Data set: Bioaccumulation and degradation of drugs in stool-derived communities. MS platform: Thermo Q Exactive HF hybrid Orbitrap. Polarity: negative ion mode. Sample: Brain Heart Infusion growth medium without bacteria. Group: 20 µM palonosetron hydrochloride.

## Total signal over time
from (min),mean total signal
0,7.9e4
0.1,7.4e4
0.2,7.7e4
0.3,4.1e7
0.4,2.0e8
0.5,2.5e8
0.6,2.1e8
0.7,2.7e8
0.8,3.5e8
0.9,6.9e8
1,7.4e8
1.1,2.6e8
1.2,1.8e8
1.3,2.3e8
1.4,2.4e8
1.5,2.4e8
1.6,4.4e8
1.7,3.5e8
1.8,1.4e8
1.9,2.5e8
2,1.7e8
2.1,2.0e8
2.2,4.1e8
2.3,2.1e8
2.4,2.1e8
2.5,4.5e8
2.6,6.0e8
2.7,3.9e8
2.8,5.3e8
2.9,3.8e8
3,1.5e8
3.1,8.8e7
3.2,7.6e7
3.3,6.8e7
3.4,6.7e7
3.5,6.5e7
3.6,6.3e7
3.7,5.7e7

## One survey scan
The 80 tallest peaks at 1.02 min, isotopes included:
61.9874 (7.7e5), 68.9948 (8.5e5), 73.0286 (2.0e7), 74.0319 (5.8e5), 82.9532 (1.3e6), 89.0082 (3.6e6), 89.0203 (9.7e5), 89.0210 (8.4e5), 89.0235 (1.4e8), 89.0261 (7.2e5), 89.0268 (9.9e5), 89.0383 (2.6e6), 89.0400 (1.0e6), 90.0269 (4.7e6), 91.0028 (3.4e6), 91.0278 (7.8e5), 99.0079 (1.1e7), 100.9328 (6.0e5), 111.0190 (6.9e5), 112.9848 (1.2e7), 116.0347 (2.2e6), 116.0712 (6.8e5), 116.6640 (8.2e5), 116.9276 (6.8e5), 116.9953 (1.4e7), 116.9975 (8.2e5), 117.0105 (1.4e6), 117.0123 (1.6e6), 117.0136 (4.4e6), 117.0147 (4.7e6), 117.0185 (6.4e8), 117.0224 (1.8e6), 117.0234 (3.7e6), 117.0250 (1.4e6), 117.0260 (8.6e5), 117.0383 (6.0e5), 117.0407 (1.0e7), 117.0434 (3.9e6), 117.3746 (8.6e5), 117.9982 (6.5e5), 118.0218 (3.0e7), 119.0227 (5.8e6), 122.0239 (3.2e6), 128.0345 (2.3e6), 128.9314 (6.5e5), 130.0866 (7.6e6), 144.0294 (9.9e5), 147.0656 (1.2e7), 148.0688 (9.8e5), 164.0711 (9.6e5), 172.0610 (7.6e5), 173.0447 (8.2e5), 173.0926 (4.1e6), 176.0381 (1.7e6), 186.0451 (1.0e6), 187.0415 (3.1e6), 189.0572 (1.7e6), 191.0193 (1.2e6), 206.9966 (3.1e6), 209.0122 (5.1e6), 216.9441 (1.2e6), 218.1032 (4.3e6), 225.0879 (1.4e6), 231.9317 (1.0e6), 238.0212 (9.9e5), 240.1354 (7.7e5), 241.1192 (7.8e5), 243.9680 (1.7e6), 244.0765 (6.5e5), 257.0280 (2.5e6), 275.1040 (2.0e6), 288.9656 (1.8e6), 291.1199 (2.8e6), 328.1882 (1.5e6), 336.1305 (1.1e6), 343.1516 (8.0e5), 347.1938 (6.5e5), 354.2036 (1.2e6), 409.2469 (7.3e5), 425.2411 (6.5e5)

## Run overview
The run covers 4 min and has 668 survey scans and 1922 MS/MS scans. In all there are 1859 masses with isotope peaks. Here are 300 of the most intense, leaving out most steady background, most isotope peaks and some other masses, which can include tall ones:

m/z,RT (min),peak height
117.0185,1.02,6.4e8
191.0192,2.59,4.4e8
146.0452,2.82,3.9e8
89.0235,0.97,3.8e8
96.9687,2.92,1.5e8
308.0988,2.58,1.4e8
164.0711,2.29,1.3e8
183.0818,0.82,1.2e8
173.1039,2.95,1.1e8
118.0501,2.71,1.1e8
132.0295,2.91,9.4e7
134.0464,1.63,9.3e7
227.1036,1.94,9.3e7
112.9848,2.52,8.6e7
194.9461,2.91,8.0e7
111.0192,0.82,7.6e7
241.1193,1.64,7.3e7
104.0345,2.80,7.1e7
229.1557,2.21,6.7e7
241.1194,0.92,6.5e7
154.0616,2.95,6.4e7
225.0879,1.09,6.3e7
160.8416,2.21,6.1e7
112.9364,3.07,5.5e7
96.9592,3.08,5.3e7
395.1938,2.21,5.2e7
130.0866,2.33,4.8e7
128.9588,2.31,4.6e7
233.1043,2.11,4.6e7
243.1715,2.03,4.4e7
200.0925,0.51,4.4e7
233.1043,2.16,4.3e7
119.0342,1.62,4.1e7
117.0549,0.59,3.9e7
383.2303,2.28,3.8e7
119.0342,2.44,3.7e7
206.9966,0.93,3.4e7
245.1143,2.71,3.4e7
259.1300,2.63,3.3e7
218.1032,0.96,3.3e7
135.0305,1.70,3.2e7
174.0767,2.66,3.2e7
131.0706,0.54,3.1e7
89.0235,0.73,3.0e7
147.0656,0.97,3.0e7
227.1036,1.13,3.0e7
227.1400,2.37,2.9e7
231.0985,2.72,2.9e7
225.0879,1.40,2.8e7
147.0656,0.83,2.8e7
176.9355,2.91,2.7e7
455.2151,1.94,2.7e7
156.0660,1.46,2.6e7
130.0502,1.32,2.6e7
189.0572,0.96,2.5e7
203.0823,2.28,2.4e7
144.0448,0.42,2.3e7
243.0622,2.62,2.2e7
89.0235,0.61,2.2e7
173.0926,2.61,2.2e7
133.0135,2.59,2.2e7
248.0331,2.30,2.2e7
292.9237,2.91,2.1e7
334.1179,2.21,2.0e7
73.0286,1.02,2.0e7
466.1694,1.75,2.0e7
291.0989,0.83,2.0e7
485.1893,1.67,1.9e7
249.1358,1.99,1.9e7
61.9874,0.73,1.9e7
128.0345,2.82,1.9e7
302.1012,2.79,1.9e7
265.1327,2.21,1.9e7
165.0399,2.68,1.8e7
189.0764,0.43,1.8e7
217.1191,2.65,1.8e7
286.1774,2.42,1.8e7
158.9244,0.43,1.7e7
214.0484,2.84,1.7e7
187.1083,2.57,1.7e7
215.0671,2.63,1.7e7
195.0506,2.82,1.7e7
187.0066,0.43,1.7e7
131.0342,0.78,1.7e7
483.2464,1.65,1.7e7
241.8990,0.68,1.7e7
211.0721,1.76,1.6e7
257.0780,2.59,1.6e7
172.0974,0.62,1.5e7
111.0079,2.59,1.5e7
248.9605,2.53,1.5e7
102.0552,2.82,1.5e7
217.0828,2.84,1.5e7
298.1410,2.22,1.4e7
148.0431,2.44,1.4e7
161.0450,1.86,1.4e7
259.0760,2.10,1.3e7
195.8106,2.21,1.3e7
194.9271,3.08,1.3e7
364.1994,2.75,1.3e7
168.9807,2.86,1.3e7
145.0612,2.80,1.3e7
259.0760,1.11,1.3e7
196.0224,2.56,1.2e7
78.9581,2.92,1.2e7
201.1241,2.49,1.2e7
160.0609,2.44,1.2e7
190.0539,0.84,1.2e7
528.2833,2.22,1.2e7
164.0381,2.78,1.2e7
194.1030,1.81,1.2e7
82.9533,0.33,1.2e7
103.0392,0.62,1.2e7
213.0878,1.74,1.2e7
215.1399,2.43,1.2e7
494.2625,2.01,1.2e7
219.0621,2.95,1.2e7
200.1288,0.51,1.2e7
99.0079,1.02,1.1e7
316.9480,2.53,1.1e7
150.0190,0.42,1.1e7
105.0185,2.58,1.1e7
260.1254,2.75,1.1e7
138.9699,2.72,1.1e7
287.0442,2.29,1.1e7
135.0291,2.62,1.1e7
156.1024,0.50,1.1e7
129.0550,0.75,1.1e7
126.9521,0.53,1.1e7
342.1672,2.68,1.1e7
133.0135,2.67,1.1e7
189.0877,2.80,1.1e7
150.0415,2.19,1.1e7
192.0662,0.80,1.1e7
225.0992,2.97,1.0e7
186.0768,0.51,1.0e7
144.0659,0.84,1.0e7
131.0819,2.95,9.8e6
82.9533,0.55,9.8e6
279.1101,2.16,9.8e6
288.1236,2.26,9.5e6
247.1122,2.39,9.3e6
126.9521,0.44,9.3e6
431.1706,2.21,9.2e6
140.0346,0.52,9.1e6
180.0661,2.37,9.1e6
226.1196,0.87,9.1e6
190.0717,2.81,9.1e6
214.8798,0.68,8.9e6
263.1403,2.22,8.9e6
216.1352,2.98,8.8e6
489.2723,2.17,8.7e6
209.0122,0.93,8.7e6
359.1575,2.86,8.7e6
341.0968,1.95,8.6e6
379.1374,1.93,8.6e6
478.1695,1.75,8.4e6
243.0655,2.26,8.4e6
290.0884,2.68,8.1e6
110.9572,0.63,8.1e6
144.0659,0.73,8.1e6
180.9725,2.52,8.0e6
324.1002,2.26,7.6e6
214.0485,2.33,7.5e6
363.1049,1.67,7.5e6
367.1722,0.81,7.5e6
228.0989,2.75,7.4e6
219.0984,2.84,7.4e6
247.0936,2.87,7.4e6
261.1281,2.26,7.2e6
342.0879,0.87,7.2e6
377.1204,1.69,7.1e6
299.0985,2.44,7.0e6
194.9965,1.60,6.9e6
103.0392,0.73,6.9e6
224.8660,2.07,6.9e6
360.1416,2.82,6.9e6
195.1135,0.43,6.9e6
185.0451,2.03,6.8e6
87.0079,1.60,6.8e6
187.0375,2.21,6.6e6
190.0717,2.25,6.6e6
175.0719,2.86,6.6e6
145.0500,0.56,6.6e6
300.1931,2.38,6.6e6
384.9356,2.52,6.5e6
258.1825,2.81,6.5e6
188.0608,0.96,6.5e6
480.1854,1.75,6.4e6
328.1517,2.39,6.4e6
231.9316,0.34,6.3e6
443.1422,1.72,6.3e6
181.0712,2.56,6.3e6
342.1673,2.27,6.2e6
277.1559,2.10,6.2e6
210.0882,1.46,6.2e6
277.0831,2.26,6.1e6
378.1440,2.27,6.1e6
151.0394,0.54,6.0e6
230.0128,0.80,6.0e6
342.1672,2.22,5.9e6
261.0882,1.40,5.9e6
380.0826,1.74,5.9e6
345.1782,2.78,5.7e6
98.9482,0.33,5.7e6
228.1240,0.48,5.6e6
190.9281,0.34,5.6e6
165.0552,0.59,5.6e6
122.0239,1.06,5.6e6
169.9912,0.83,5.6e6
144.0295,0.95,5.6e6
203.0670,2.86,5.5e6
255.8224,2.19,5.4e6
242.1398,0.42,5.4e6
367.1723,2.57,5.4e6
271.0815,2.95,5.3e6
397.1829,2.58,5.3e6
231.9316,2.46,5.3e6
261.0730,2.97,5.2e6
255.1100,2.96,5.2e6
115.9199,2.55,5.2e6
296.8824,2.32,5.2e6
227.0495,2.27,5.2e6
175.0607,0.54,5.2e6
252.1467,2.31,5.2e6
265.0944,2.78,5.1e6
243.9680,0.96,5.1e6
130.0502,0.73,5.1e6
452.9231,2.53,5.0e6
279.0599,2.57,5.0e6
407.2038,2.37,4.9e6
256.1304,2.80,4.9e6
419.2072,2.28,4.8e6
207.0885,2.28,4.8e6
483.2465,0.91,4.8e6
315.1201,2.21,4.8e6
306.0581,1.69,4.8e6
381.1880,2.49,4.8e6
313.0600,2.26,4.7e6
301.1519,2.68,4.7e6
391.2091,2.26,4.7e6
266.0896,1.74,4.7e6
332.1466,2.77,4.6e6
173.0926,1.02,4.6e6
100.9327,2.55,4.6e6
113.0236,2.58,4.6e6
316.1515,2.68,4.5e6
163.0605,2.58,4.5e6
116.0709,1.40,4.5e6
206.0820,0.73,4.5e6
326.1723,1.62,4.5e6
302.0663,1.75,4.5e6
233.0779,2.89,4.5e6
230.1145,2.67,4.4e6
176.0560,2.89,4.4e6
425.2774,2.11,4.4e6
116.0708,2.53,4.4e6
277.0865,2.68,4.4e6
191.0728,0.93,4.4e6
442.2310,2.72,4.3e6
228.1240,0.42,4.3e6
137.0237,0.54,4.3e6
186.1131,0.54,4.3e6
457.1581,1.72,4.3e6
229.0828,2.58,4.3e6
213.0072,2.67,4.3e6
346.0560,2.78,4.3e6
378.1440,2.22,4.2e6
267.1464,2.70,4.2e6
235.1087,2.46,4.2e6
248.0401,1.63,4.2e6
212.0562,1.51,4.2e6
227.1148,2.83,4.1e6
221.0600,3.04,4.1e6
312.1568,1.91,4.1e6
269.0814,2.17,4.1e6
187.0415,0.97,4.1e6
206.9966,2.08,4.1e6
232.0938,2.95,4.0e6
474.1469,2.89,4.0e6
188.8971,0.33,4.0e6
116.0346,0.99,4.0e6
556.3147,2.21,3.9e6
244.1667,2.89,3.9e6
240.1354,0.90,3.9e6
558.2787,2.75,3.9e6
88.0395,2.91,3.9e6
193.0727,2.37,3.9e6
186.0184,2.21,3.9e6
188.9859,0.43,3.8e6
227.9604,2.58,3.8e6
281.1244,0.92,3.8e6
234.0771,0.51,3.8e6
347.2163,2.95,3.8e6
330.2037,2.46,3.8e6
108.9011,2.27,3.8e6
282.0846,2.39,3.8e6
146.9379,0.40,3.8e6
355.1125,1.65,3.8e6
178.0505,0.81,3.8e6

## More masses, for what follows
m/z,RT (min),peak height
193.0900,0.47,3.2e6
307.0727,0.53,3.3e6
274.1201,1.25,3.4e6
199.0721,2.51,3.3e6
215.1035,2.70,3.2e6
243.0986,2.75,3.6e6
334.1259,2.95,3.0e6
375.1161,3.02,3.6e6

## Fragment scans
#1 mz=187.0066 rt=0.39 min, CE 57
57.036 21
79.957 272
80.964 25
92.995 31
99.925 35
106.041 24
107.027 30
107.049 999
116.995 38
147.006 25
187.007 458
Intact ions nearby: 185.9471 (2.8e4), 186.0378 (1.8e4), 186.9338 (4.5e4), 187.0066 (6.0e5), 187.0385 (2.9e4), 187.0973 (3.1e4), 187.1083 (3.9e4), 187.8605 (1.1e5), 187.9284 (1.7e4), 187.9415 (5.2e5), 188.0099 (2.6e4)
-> Neutral losses: SO3 to 107.049. [M-H]- of C7H8O4S, probably p-Cresol sulfate, Cc1ccc(OS(=O)(=O)O)cc1. Likely class: Organic sulfuric acids and derivatives.
Possible structures for C7H8O4S [M-H]- (probability): p-Cresol sulfate, Cc1ccc(OS(=O)(=O)O)cc1, p=0.72 | o-cresol sulfate, Cc1ccccc1OS(=O)(=O)O, p=0.05 | something else, p=0.23

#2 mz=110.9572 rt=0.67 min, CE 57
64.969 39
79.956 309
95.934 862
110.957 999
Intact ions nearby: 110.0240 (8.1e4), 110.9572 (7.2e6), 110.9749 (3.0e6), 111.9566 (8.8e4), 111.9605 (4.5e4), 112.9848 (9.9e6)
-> Tentatively (sulfanylsulfonyl)methane, CS(=O)(=O)S (CH4O2S2, [M-H]-).
Possible structures for CH4O2S2 [M-H]- (probability): (sulfanylsulfonyl)methane, CS(=O)(=O)S, p=0.53 | sulfinosulfanylmethane, CSS(=O)O, p=0.14 | something else, p=0.33

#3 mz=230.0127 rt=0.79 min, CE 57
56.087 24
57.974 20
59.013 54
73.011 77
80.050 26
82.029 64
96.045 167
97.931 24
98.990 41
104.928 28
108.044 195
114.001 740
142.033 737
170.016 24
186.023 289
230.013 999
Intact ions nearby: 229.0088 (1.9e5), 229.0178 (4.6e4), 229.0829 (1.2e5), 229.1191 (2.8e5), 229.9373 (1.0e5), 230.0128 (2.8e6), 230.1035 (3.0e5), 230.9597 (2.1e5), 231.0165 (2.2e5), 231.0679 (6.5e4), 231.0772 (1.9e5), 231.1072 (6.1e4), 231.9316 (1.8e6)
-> Neutral losses: CO2 to 186.023. Fragment formulas: 186.023 C7H8NO3S-, 142.033 C6H8NOS-, 114.001 C4H4NOS-, 108.044 C6H6NO-. Tentatively O=C(O)C1CSC2(C(=O)O)CCC(=O)N12 (C8H9NO5S, [M-H]-).
Possible structures for C8H9NO5S [M-H]- (probability): O=C(O)C1CSC2(C(=O)O)CCC(=O)N12, p=0.54 | something else, p=0.46

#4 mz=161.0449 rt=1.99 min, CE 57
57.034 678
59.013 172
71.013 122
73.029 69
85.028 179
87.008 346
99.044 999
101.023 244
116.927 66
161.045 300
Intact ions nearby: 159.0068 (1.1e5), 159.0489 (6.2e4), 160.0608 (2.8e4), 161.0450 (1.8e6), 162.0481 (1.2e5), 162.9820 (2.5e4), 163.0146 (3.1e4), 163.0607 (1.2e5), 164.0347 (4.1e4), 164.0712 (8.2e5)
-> Neutral losses: C2H4O2 (acetic acid) to 101.023. Characteristic ions: 59.013 acetate or sugar cross-ring ion. Meglutol, C6H10O5, [M-H]-, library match (level 2). SMILES CC(O)(CC(=O)O)CC(=O)O

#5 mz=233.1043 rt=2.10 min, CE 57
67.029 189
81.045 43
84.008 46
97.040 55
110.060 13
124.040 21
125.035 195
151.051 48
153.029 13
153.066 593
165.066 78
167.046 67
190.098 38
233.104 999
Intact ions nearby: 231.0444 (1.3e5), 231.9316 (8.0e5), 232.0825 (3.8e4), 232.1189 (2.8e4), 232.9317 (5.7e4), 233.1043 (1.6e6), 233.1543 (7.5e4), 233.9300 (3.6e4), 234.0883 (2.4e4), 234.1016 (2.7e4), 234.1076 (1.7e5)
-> Fragments: 165.066 C8H9N2O2-, 153.066 C7H9N2O2-, 125.035 C5H5N2O2-, 67.029 C3H3N2-. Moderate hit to Cyclo(his-pro), c1nc[nH]c1CC1NC(=O)C2CCCN2C1=O; C11H14N4O2 as [M-H]-. The formula is firmer than the structure.

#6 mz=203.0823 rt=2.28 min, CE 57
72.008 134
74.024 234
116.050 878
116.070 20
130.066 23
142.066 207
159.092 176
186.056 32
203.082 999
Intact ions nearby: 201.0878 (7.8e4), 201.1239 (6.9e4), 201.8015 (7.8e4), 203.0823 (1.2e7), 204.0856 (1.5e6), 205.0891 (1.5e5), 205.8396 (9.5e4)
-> Fragments: 186.056 C11H8NO2-, 159.092 C10H11N2-, 142.066 C10H8N-, 116.050 C8H6N-, 74.024 C2H4NO2-, 72.008 C2H2NO2-. Tryptophan, C11H12N2O2, [M-H]-, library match (level 2). SMILES NC(Cc1c[nH]c2ccccc12)C(=O)O

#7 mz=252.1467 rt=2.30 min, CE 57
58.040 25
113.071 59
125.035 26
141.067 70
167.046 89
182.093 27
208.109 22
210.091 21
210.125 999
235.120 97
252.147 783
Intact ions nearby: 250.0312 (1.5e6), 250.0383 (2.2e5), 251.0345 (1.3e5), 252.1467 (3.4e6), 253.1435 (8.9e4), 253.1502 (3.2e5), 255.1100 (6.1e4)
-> Peaks explained: 235.120 C11H15N4O2-, 210.125 C10H16N3O2-, 141.067 C6H9N2O2-, 113.071 C5H9N2O-. [M-H]- of C11H19N5O2; a weak lead is Verpacamide A, NC(N)=NCCCC1NC(=O)C2CCCN2C1=O or something close to it.

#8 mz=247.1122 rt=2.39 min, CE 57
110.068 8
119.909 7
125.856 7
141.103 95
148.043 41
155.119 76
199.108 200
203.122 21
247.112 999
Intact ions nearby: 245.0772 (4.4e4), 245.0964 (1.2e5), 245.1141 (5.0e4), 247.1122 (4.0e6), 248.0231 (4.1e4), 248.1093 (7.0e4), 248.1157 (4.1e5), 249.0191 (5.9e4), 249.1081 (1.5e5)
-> Neutral losses: CO2 to 203.122, CH4S to 199.108. Fragments: 199.108 C9H15N2O3-, 141.103 C7H13N2O-. Likely CSCCC(NC(=O)C(N)C(C)C)C(=O)O or a close isomer (C10H20N2O3S, [M-H]-).

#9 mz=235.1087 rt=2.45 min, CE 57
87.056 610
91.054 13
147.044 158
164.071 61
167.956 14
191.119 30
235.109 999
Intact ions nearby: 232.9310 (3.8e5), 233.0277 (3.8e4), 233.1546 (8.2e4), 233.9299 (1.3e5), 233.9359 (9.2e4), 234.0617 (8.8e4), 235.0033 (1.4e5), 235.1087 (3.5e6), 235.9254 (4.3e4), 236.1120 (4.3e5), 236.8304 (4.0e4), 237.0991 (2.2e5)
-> Fragment formulas: 164.071 C9H10NO2-, 147.044 C9H7O2-, 87.056 C3H7N2O-. Putatively Ala-phe (C12H16N2O3, [M-H]-): c1cccc(CC(NC(=O)C(C)N)C(=O)O)c1 Stereochemistry is not determined.

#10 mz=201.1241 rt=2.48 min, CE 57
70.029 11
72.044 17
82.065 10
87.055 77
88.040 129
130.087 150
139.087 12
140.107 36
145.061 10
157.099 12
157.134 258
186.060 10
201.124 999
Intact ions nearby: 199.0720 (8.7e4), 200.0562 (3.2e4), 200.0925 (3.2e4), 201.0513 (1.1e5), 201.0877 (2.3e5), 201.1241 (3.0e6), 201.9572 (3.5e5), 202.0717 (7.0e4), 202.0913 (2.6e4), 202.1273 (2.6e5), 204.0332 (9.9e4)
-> Peaks explained: 157.134 C8H17N2O-, 130.087 C6H12NO2-, 87.055 C3H7N2O-. Neutral formula C9H18N2O3 ([M-H]-); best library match Ala-Leu, SMILES CC(C)CC(NC(=O)C(C)N)C(=O)O. Could also be Ala-Ile (CCC(C)C(NC(=O)C(C)N)C(=O)O).

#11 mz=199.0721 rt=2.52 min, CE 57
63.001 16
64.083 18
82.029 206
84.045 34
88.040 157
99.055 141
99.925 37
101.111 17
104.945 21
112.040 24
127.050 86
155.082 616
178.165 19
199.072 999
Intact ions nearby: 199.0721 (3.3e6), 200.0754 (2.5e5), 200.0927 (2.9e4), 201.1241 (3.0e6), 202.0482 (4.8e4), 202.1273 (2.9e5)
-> Neutral losses: CO2 to 155.082. Assigned product ions: 155.082 C7H11N2O2-, 82.029 C4H4NO-. Likely 2-[[(2S)-5-oxopyrrolidine-2-carbonyl]amino]propanoic acid, CC(NC(=O)C1CCC(=O)N1)C(=O)O or a close isomer (C8H12N2O4, [M-H]-). Likely class: Carboxylic acids and derivatives.

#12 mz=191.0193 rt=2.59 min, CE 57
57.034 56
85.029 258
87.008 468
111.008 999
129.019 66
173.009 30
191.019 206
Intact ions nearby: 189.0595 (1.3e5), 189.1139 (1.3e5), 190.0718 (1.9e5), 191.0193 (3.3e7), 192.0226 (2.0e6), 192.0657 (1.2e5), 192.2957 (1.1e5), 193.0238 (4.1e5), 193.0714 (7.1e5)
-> Peaks explained: 129.019 C5H5O4-, 111.008 C5H3O3-, 87.008 C3H3O3-, 85.029 C4H5O2-. C6H8O7, seen as [M-H]-. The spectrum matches Citric acid, O=C(O)CC(O)(CC(=O)O)C(=O)O (MSI level 2).

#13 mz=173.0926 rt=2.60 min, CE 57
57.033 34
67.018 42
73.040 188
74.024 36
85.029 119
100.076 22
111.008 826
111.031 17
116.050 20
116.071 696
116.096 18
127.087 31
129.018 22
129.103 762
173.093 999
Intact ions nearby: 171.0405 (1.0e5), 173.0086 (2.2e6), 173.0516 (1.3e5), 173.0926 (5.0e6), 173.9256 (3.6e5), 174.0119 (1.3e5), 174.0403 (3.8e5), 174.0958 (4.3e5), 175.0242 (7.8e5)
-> Neutral losses: CO2 to 129.103. Assigned ions: 129.103 C6H13N2O-, 116.071 C5H10NO2-, 73.040 C2H5N2O-. [M-H]- of C7H14N2O3; a weak lead is Gly-Val, CC(C)C(NC(=O)CN)C(=O)O or something close to it. Likely class: Carboxylic acids and derivatives.

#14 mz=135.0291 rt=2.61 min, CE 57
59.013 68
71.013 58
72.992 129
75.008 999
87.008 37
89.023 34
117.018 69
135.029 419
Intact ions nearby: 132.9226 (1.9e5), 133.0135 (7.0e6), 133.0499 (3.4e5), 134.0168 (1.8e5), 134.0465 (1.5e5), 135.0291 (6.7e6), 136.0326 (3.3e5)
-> The precursor loses H2O (water) to 117.018. Diagnostic: 59.013 acetate or sugar cross-ring ion. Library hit: Threonic acid; C4H8O5; [M-H]-; O=C(O)C(O)C(O)CO. Regioisomers cannot be ruled out by MS2.

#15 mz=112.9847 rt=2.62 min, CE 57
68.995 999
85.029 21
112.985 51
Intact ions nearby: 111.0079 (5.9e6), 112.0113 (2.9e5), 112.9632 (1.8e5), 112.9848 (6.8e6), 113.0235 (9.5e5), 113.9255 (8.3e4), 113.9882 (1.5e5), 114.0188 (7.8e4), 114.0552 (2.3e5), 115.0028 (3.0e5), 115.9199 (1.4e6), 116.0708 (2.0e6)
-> Neutral losses: CO2 to 68.995. [M-H]- of C2HF3O2, probably Trifluoroacetic acid, O=C(O)C(F)(F)F.
Possible structures for C2HF3O2 [M-H]- (probability): Trifluoroacetic acid, O=C(O)C(F)(F)F, p=0.82 | something else, p=0.18

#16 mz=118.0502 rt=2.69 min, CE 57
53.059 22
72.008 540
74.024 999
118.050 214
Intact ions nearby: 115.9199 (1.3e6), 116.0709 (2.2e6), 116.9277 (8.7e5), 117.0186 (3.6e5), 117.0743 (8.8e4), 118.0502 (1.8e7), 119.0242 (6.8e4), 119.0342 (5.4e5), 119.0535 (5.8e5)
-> threonine, CC(O)C(N)C(=O)O; C4H9NO3, [M-H]-. No standard was run.
Possible structures for C4H9NO3 [M-H]- (probability): threonine, CC(O)C(N)C(=O)O, p=0.93 | something else, p=0.07

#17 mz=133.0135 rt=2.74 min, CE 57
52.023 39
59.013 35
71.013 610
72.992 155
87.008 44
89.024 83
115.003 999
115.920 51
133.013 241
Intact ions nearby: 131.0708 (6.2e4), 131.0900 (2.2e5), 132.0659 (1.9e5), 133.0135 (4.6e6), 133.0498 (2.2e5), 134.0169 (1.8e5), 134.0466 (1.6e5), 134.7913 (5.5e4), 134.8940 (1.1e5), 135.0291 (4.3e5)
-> Assigned product ions: 115.003 C4H3O4-, 72.992 C2HO3-, 71.013 C3H3O2-. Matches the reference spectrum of Malic acid. Formula C4H6O5, ion [M-H]-, structure O=C(O)CC(O)C(=O)O.

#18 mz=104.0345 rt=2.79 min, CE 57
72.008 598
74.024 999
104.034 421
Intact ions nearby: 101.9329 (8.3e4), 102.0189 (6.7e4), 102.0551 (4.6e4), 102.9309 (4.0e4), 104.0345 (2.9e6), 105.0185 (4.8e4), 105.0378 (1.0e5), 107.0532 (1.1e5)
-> Neutral losses: CH2O to 74.024, CH4O to 72.008. [M-H]- of C3H7NO3, probably SERINE, NC(CO)C(=O)O. Likely class: Carboxylic acids and derivatives. A better scan would help confirm this.
Possible structures for C3H7NO3 [M-H]- (probability): SERINE, NC(CO)C(=O)O, p=0.86 | something else, p=0.14

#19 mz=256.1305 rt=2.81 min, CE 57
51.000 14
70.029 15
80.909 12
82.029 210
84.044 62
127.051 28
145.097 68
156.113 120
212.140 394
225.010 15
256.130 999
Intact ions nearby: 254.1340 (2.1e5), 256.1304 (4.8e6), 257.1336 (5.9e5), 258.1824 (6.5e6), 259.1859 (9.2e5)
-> Neutral losses: CO2 to 212.140. Fragments: 212.140 C10H18N3O2-, 156.113 C7H14N3O-, 145.097 C6H13N2O2-, 82.029 C4H4NO-. Likely PyroGlu-Lys, NCCCCC(NC(=O)C1CCC(=O)N1)C(=O)O or a close isomer (C11H19N3O4, [M-H]-).

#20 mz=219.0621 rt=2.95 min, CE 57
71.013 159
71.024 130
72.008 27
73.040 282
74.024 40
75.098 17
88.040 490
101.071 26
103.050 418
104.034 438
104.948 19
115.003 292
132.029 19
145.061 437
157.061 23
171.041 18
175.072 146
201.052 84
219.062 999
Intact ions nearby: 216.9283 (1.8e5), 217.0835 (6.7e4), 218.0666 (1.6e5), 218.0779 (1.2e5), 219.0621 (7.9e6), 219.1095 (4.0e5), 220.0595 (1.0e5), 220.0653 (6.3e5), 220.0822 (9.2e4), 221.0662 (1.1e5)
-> Neutral losses: H2O to 201.052, CO2 to 175.072, C2H2O3 to 145.061. Assigned ions: 145.061 C5H9N2O3-, 115.003 C4H3O4-, 104.034 C3H6NO3-, 103.050 C3H7N2O2-, 88.040 C3H6NO2-, 73.040 C2H5N2O-. [M-H]- of C7H12N2O6; a weak lead is H-ser-asp-oh, NC(CO)C(=O)NC(CC(=O)O)C(=O)O or something close to it.

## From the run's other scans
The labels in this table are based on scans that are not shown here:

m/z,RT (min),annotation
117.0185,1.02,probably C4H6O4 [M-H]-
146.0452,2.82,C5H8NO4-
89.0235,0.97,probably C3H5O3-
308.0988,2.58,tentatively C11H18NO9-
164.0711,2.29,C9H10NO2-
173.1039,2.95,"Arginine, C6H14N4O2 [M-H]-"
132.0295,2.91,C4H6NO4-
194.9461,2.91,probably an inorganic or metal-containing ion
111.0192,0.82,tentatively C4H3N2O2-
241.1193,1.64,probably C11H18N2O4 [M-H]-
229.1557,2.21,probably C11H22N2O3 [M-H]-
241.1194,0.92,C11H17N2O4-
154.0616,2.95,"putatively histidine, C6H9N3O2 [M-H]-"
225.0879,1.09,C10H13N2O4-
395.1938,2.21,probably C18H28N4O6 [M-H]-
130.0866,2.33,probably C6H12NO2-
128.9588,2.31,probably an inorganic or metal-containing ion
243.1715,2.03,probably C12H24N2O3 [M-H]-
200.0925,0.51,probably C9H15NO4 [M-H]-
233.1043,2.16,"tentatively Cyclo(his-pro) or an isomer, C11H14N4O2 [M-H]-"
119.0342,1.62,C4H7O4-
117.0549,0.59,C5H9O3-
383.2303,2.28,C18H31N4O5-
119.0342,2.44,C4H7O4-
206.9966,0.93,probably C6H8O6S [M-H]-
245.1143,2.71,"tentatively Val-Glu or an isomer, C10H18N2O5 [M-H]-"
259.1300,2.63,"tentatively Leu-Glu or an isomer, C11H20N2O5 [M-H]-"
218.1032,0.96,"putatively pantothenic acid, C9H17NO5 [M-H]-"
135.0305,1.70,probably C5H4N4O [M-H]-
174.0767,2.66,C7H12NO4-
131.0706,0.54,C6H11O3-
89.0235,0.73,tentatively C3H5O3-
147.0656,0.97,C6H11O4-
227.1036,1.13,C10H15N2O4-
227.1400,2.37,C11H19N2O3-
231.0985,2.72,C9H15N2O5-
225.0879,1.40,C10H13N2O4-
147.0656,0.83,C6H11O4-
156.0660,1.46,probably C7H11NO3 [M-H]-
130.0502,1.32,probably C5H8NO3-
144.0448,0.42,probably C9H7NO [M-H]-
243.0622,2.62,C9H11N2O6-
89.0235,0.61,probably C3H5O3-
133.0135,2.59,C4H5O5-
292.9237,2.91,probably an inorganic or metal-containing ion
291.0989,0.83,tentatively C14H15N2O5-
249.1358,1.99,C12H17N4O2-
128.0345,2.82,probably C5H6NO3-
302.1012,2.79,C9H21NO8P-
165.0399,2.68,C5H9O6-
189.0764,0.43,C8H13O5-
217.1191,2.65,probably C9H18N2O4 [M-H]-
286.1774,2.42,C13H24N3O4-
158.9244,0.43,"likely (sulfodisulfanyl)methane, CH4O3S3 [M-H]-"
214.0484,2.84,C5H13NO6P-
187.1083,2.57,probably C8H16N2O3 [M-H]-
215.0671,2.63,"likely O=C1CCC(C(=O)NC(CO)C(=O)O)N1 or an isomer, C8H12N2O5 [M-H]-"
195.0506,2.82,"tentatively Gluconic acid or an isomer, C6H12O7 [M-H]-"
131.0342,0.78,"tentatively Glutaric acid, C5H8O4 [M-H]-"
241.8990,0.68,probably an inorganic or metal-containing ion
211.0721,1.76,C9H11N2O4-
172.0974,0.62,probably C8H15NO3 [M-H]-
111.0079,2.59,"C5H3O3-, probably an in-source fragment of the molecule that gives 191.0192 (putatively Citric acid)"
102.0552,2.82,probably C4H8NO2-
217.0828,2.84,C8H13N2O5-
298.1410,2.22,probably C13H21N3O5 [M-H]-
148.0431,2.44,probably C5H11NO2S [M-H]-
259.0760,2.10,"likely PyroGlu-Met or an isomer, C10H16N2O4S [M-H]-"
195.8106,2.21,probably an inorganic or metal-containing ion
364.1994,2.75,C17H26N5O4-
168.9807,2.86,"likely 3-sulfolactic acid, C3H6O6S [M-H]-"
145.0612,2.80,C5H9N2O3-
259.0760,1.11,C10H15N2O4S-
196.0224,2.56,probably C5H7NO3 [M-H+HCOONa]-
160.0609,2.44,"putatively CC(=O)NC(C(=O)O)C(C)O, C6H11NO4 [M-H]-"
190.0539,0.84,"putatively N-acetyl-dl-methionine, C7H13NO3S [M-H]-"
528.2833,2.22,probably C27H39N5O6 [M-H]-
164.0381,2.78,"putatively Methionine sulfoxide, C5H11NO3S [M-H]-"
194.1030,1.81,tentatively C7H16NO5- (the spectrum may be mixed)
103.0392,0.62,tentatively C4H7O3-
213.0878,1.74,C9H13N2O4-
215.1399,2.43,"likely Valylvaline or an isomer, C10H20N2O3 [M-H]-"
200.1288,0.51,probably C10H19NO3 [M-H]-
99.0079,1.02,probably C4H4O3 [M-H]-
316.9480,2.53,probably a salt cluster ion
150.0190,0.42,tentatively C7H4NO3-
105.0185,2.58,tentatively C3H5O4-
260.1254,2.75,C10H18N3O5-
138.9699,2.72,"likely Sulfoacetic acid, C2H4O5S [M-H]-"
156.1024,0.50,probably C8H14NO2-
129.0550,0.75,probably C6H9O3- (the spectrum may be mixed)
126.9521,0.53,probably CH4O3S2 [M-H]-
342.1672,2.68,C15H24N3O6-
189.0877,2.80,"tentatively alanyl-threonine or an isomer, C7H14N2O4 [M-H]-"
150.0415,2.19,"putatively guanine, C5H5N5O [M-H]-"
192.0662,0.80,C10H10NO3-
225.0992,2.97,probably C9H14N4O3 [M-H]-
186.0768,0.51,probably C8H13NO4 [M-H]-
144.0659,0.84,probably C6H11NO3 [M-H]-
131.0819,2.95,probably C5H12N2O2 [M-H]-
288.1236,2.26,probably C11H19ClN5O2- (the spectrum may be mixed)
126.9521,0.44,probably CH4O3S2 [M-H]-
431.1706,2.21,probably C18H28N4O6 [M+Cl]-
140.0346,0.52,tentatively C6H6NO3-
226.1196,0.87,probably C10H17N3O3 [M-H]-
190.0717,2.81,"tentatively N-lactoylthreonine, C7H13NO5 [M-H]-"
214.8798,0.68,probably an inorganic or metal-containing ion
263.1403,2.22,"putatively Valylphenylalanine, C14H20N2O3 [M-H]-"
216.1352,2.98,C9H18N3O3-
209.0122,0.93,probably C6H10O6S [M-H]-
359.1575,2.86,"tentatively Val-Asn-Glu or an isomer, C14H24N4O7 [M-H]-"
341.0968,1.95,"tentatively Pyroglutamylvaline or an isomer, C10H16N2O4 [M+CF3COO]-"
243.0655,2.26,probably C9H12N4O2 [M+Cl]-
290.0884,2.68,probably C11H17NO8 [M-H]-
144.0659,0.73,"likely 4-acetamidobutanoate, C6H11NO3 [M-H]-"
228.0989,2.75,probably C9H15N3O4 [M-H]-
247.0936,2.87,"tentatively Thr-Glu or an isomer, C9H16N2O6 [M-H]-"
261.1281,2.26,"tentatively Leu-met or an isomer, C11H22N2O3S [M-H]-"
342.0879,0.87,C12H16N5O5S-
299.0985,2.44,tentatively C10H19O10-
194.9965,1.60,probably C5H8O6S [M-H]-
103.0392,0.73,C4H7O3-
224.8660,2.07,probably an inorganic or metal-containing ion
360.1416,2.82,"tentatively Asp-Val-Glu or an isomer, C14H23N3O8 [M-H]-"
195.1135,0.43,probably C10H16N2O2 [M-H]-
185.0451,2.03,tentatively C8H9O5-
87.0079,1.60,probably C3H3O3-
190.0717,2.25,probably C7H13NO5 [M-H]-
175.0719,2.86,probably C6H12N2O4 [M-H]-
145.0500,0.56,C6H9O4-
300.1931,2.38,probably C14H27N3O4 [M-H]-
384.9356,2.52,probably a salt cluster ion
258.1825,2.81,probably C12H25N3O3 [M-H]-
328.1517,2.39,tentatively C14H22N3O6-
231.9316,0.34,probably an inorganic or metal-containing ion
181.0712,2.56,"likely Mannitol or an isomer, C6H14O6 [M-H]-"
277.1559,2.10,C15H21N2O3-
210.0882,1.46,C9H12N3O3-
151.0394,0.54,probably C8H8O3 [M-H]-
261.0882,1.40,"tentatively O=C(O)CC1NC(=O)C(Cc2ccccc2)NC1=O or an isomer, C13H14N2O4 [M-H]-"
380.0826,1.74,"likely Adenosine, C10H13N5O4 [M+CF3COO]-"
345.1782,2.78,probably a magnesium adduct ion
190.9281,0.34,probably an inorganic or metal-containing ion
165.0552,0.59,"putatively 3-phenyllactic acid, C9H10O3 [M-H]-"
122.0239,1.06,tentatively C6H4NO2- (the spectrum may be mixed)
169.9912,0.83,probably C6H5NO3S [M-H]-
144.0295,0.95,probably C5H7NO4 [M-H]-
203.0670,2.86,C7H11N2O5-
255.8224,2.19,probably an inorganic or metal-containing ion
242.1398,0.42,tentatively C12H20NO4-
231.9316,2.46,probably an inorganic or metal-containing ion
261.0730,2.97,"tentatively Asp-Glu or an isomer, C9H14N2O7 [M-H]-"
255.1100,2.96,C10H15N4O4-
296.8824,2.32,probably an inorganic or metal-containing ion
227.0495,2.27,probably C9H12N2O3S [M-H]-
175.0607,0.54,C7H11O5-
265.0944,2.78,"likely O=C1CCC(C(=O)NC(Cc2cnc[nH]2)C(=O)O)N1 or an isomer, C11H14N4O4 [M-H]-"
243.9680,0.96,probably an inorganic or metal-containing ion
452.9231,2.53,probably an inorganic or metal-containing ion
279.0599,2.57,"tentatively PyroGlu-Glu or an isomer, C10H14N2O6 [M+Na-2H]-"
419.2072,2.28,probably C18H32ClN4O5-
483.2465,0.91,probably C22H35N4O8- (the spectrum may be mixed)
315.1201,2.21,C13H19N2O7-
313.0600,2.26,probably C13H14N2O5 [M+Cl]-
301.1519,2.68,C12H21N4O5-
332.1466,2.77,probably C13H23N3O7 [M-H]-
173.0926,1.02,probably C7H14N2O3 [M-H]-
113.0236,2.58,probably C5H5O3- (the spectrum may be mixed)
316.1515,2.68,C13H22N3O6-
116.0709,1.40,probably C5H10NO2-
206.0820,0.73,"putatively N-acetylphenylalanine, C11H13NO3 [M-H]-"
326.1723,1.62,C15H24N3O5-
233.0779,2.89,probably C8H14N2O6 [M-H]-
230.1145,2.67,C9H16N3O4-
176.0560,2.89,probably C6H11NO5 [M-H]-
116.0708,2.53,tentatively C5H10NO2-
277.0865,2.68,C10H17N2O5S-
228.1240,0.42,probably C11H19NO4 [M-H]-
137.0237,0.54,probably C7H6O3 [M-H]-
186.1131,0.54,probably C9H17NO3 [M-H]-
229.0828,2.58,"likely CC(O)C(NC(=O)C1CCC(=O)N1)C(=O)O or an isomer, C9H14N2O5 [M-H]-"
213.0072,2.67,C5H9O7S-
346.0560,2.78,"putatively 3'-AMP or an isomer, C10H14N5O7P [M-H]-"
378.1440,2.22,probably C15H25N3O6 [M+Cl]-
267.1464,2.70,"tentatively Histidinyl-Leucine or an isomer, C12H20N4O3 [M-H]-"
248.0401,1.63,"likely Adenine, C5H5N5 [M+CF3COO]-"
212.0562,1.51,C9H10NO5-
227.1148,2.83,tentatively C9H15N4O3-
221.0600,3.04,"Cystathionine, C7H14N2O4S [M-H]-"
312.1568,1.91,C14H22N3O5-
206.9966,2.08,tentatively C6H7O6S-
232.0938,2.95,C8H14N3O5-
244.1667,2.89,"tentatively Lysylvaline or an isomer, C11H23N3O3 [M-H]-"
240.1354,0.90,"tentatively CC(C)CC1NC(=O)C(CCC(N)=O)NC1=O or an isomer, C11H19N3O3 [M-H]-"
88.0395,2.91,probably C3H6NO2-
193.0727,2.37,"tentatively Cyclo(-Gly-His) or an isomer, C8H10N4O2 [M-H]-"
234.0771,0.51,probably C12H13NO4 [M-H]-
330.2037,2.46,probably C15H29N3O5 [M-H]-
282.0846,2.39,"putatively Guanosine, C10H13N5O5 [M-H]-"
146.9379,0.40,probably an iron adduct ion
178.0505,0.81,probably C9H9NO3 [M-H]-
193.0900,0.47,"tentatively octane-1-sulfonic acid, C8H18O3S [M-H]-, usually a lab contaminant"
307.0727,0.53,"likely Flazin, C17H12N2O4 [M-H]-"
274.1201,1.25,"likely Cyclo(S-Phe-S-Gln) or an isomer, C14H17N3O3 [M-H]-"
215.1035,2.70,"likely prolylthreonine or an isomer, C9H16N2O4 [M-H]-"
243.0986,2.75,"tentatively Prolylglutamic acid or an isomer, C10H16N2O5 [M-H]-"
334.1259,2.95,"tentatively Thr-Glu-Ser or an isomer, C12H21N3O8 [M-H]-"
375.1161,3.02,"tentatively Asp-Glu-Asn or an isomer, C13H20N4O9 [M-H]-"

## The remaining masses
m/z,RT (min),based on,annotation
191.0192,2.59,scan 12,"putatively Citric acid, C6H8O7 [M-H]-"
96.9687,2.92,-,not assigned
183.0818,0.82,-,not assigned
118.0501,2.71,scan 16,"threonine, C4H9NO3 [M-H]-"
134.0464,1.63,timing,probably [M-H]- of the molecule that gives 248.0401 (likely Adenine)
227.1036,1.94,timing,probably [M-H]- of the molecule that gives 341.0968 (tentatively Pyroglutamylvaline or an isomer)
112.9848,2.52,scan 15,"likely Trifluoroacetic acid, C2HF3O2 [M-H]-, usually a lab contaminant"
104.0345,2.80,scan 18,"likely SERINE, C3H7NO3 [M-H]-"
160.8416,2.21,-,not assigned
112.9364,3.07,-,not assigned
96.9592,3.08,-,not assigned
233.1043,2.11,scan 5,"tentatively Cyclo(his-pro) or an isomer, C11H14N4O2 [M-H]-"
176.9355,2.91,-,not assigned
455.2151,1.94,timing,probably [2M-H]- of the molecule that gives 341.0968 (tentatively Pyroglutamylvaline or an isomer)
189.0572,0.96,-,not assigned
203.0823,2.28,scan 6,"putatively Tryptophan, C11H12N2O2 [M-H]-"
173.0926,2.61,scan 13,"tentatively Gly-Val or an isomer, C7H14N2O3 [M-H]-"
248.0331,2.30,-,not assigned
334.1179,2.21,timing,probably [M+Cl]- of the molecule that gives 298.1410 (C13H21N3O5)
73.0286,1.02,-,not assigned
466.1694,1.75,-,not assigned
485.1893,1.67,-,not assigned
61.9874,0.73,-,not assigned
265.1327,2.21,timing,probably [M+Cl]- of the molecule that gives 229.1557 (C11H22N2O3)
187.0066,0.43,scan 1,"likely p-Cresol sulfate, C7H8O4S [M-H]-"
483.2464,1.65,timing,probably [2M-H]- of the molecule that gives 241.1193 (C11H18N2O4)
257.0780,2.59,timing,probably [M-H]- of the molecule that gives 279.0599 (tentatively PyroGlu-Glu or an isomer)
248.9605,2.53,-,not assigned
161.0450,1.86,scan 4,"putatively Meglutol, C6H10O5 [M-H]-"
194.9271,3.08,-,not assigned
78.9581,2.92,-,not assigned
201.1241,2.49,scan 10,"putatively Ala-Leu or an isomer, C9H18N2O3 [M-H]-"
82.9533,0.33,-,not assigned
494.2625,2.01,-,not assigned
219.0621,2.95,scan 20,"tentatively H-ser-asp-oh or an isomer, C7H12N2O6 [M-H]-"
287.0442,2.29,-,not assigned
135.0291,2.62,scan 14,"putatively Threonic acid, C4H8O5 [M-H]-"
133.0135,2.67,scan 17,"putatively Malic acid, C4H6O5 [M-H]-"
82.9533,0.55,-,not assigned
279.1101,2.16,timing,probably [M+HCOO]- of the molecule that gives 233.1043 (tentatively Cyclo(his-pro) or an isomer)
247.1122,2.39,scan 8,"likely CSCCC(NC(=O)C(N)C(C)C)C(=O)O or an isomer, C10H20N2O3S [M-H]-"
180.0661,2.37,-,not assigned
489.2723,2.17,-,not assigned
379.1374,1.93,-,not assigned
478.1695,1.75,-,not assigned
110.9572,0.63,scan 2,"tentatively (sulfanylsulfonyl)methane, CH4O2S2 [M-H]-"
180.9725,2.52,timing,"probably [M-H+HCOONa]- of the molecule that gives 112.9848 (likely Trifluoroacetic acid), usually a lab contaminant"
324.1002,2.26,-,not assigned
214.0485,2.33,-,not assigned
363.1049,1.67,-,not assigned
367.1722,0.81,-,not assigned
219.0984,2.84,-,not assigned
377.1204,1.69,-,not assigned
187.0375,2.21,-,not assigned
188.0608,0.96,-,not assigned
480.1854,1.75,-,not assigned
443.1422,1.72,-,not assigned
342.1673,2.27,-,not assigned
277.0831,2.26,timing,probably [M-H]- of the molecule that gives 313.0600 (C13H14N2O5)
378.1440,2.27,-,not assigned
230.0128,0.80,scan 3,"tentatively O=C(O)C1CSC2(C(=O)O)CCC(=O)N12, C8H9NO5S [M-H]-"
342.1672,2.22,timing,probably [M-H]- of the molecule that gives 378.1440 (C15H25N3O6)
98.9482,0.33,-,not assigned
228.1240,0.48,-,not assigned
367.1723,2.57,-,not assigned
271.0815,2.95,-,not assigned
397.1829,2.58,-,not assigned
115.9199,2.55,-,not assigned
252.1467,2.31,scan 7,"tentatively Verpacamide A or an isomer, C11H19N5O2 [M-H]-"
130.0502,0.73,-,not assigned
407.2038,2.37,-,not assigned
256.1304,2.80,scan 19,"likely PyroGlu-Lys or an isomer, C11H19N3O4 [M-H]-"
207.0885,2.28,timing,probably [M-H]- of the molecule that gives 243.0655 (C9H12N4O2)
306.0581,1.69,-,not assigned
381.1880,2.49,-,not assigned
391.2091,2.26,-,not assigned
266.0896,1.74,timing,probably [M-H]- of the molecule that gives 380.0826 (likely Adenosine)
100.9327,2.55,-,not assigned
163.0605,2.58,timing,probably [M-H-H2O]- of the molecule that gives 181.0712 (likely Mannitol or an isomer)
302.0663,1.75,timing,probably [M+Cl]- of the molecule that gives 380.0826 (likely Adenosine)
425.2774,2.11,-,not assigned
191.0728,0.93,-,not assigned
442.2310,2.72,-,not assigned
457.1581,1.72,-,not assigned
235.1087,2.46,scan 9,"putatively Ala-phe, C12H16N2O3 [M-H]-"
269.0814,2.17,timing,probably [M+Cl]- of the molecule that gives 233.1043 (tentatively Cyclo(his-pro) or an isomer)
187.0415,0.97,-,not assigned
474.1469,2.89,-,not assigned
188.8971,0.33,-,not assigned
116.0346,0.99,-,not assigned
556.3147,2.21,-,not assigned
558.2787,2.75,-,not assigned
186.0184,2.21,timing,probably [M+Cl]- of the molecule that gives 150.0415 (putatively guanine)
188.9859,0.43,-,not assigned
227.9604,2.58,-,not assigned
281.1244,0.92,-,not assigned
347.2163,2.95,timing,probably [2M-H]- of the molecule that gives 173.1039 (Arginine)
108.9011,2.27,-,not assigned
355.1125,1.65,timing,probably [M+CF3COO]- of the molecule that gives 241.1193 (C11H18N2O4)
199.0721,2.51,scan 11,"likely 2-[[(2S)-5-oxopyrrolidine-2-carbonyl]amino]propanoic acid or an isomer, C8H12N2O4 [M-H]-"

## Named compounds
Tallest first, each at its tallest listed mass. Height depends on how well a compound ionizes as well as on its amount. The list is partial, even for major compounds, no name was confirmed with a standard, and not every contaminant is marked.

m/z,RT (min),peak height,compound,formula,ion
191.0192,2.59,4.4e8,putatively Citric acid,C6H8O7,[M-H]-
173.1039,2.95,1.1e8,Arginine,C6H14N4O2,[M-H]-
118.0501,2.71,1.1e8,threonine,C4H9NO3,[M-H]-
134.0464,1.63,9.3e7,likely Adenine,C5H5N5,probably [M-H]-
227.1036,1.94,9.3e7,tentatively Pyroglutamylvaline or an isomer,C10H16N2O4,probably [M-H]-
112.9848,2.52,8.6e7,"likely Trifluoroacetic acid, usually a lab contaminant",C2HF3O2,[M-H]-
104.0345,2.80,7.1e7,likely SERINE,C3H7NO3,[M-H]-
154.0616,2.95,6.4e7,putatively histidine,C6H9N3O2,[M-H]-
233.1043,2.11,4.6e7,tentatively Cyclo(his-pro) or an isomer,C11H14N4O2,[M-H]-
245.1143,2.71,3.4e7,tentatively Val-Glu or an isomer,C10H18N2O5,[M-H]-
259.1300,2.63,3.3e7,tentatively Leu-Glu or an isomer,C11H20N2O5,[M-H]-
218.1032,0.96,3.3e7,putatively pantothenic acid,C9H17NO5,[M-H]-
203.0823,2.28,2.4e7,putatively Tryptophan,C11H12N2O2,[M-H]-
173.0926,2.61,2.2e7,tentatively Gly-Val or an isomer,C7H14N2O3,[M-H]-
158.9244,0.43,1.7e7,likely (sulfodisulfanyl)methane,CH4O3S3,[M-H]-
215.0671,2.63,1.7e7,likely O=C1CCC(C(=O)NC(CO)C(=O)O)N1 or an isomer,C8H12N2O5,[M-H]-
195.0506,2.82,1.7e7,tentatively Gluconic acid or an isomer,C6H12O7,[M-H]-
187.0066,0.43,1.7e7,likely p-Cresol sulfate,C7H8O4S,[M-H]-
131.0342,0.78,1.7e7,tentatively Glutaric acid,C5H8O4,[M-H]-
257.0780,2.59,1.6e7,tentatively PyroGlu-Glu or an isomer,C10H14N2O6,probably [M-H]-
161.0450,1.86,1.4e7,putatively Meglutol,C6H10O5,[M-H]-
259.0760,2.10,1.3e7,likely PyroGlu-Met or an isomer,C10H16N2O4S,[M-H]-
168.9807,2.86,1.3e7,likely 3-sulfolactic acid,C3H6O6S,[M-H]-
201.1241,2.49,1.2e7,putatively Ala-Leu or an isomer,C9H18N2O3,[M-H]-
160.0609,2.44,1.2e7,putatively CC(=O)NC(C(=O)O)C(C)O,C6H11NO4,[M-H]-
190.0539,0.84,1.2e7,putatively N-acetyl-dl-methionine,C7H13NO3S,[M-H]-
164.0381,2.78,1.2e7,putatively Methionine sulfoxide,C5H11NO3S,[M-H]-
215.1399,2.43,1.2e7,likely Valylvaline or an isomer,C10H20N2O3,[M-H]-
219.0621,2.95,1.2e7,tentatively H-ser-asp-oh or an isomer,C7H12N2O6,[M-H]-
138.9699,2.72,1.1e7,likely Sulfoacetic acid,C2H4O5S,[M-H]-
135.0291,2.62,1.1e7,putatively Threonic acid,C4H8O5,[M-H]-
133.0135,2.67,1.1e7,putatively Malic acid,C4H6O5,[M-H]-
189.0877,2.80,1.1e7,tentatively alanyl-threonine or an isomer,C7H14N2O4,[M-H]-
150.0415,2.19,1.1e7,putatively guanine,C5H5N5O,[M-H]-
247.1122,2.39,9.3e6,likely CSCCC(NC(=O)C(N)C(C)C)C(=O)O or an isomer,C10H20N2O3S,[M-H]-
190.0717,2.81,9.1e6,tentatively N-lactoylthreonine,C7H13NO5,[M-H]-
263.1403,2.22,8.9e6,putatively Valylphenylalanine,C14H20N2O3,[M-H]-
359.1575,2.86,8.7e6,tentatively Val-Asn-Glu or an isomer,C14H24N4O7,[M-H]-
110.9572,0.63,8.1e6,tentatively (sulfanylsulfonyl)methane,CH4O2S2,[M-H]-
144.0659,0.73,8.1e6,likely 4-acetamidobutanoate,C6H11NO3,[M-H]-
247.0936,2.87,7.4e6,tentatively Thr-Glu or an isomer,C9H16N2O6,[M-H]-
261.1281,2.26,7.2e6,tentatively Leu-met or an isomer,C11H22N2O3S,[M-H]-
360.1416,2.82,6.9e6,tentatively Asp-Val-Glu or an isomer,C14H23N3O8,[M-H]-
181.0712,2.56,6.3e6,likely Mannitol or an isomer,C6H14O6,[M-H]-
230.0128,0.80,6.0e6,tentatively O=C(O)C1CSC2(C(=O)O)CCC(=O)N12,C8H9NO5S,[M-H]-
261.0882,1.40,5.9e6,tentatively O=C(O)CC1NC(=O)C(Cc2ccccc2)NC1=O or an isomer,C13H14N2O4,[M-H]-
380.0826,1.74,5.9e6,likely Adenosine,C10H13N5O4,[M+CF3COO]-
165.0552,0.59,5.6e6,putatively 3-phenyllactic acid,C9H10O3,[M-H]-
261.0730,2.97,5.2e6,tentatively Asp-Glu or an isomer,C9H14N2O7,[M-H]-
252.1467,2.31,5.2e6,tentatively Verpacamide A or an isomer,C11H19N5O2,[M-H]-
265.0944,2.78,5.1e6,likely O=C1CCC(C(=O)NC(Cc2cnc[nH]2)C(=O)O)N1 or an isomer,C11H14N4O4,[M-H]-
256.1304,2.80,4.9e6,likely PyroGlu-Lys or an isomer,C11H19N3O4,[M-H]-
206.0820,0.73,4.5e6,putatively N-acetylphenylalanine,C11H13NO3,[M-H]-
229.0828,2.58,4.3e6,likely CC(O)C(NC(=O)C1CCC(=O)N1)C(=O)O or an isomer,C9H14N2O5,[M-H]-
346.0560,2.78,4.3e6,putatively 3'-AMP or an isomer,C10H14N5O7P,[M-H]-
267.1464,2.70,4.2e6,tentatively Histidinyl-Leucine or an isomer,C12H20N4O3,[M-H]-
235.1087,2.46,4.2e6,putatively Ala-phe,C12H16N2O3,[M-H]-
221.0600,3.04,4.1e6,Cystathionine,C7H14N2O4S,[M-H]-
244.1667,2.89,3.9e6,tentatively Lysylvaline or an isomer,C11H23N3O3,[M-H]-
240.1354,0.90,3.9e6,tentatively CC(C)CC1NC(=O)C(CCC(N)=O)NC1=O or an isomer,C11H19N3O3,[M-H]-
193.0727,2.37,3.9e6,tentatively Cyclo(-Gly-His) or an isomer,C8H10N4O2,[M-H]-
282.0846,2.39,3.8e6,putatively Guanosine,C10H13N5O5,[M-H]-
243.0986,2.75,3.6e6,tentatively Prolylglutamic acid or an isomer,C10H16N2O5,[M-H]-
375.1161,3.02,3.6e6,tentatively Asp-Glu-Asn or an isomer,C13H20N4O9,[M-H]-
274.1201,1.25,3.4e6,likely Cyclo(S-Phe-S-Gln) or an isomer,C14H17N3O3,[M-H]-
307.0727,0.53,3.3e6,likely Flazin,C17H12N2O4,[M-H]-
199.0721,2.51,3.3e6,likely 2-[[(2S)-5-oxopyrrolidine-2-carbonyl]amino]propanoic acid or an isomer,C8H12N2O4,[M-H]-
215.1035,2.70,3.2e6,likely prolylthreonine or an isomer,C9H16N2O4,[M-H]-
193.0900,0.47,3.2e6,"tentatively octane-1-sulfonic acid, usually a lab contaminant",C8H18O3S,[M-H]-
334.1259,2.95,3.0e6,tentatively Thr-Glu-Ser or an isomer,C12H21N3O8,[M-H]-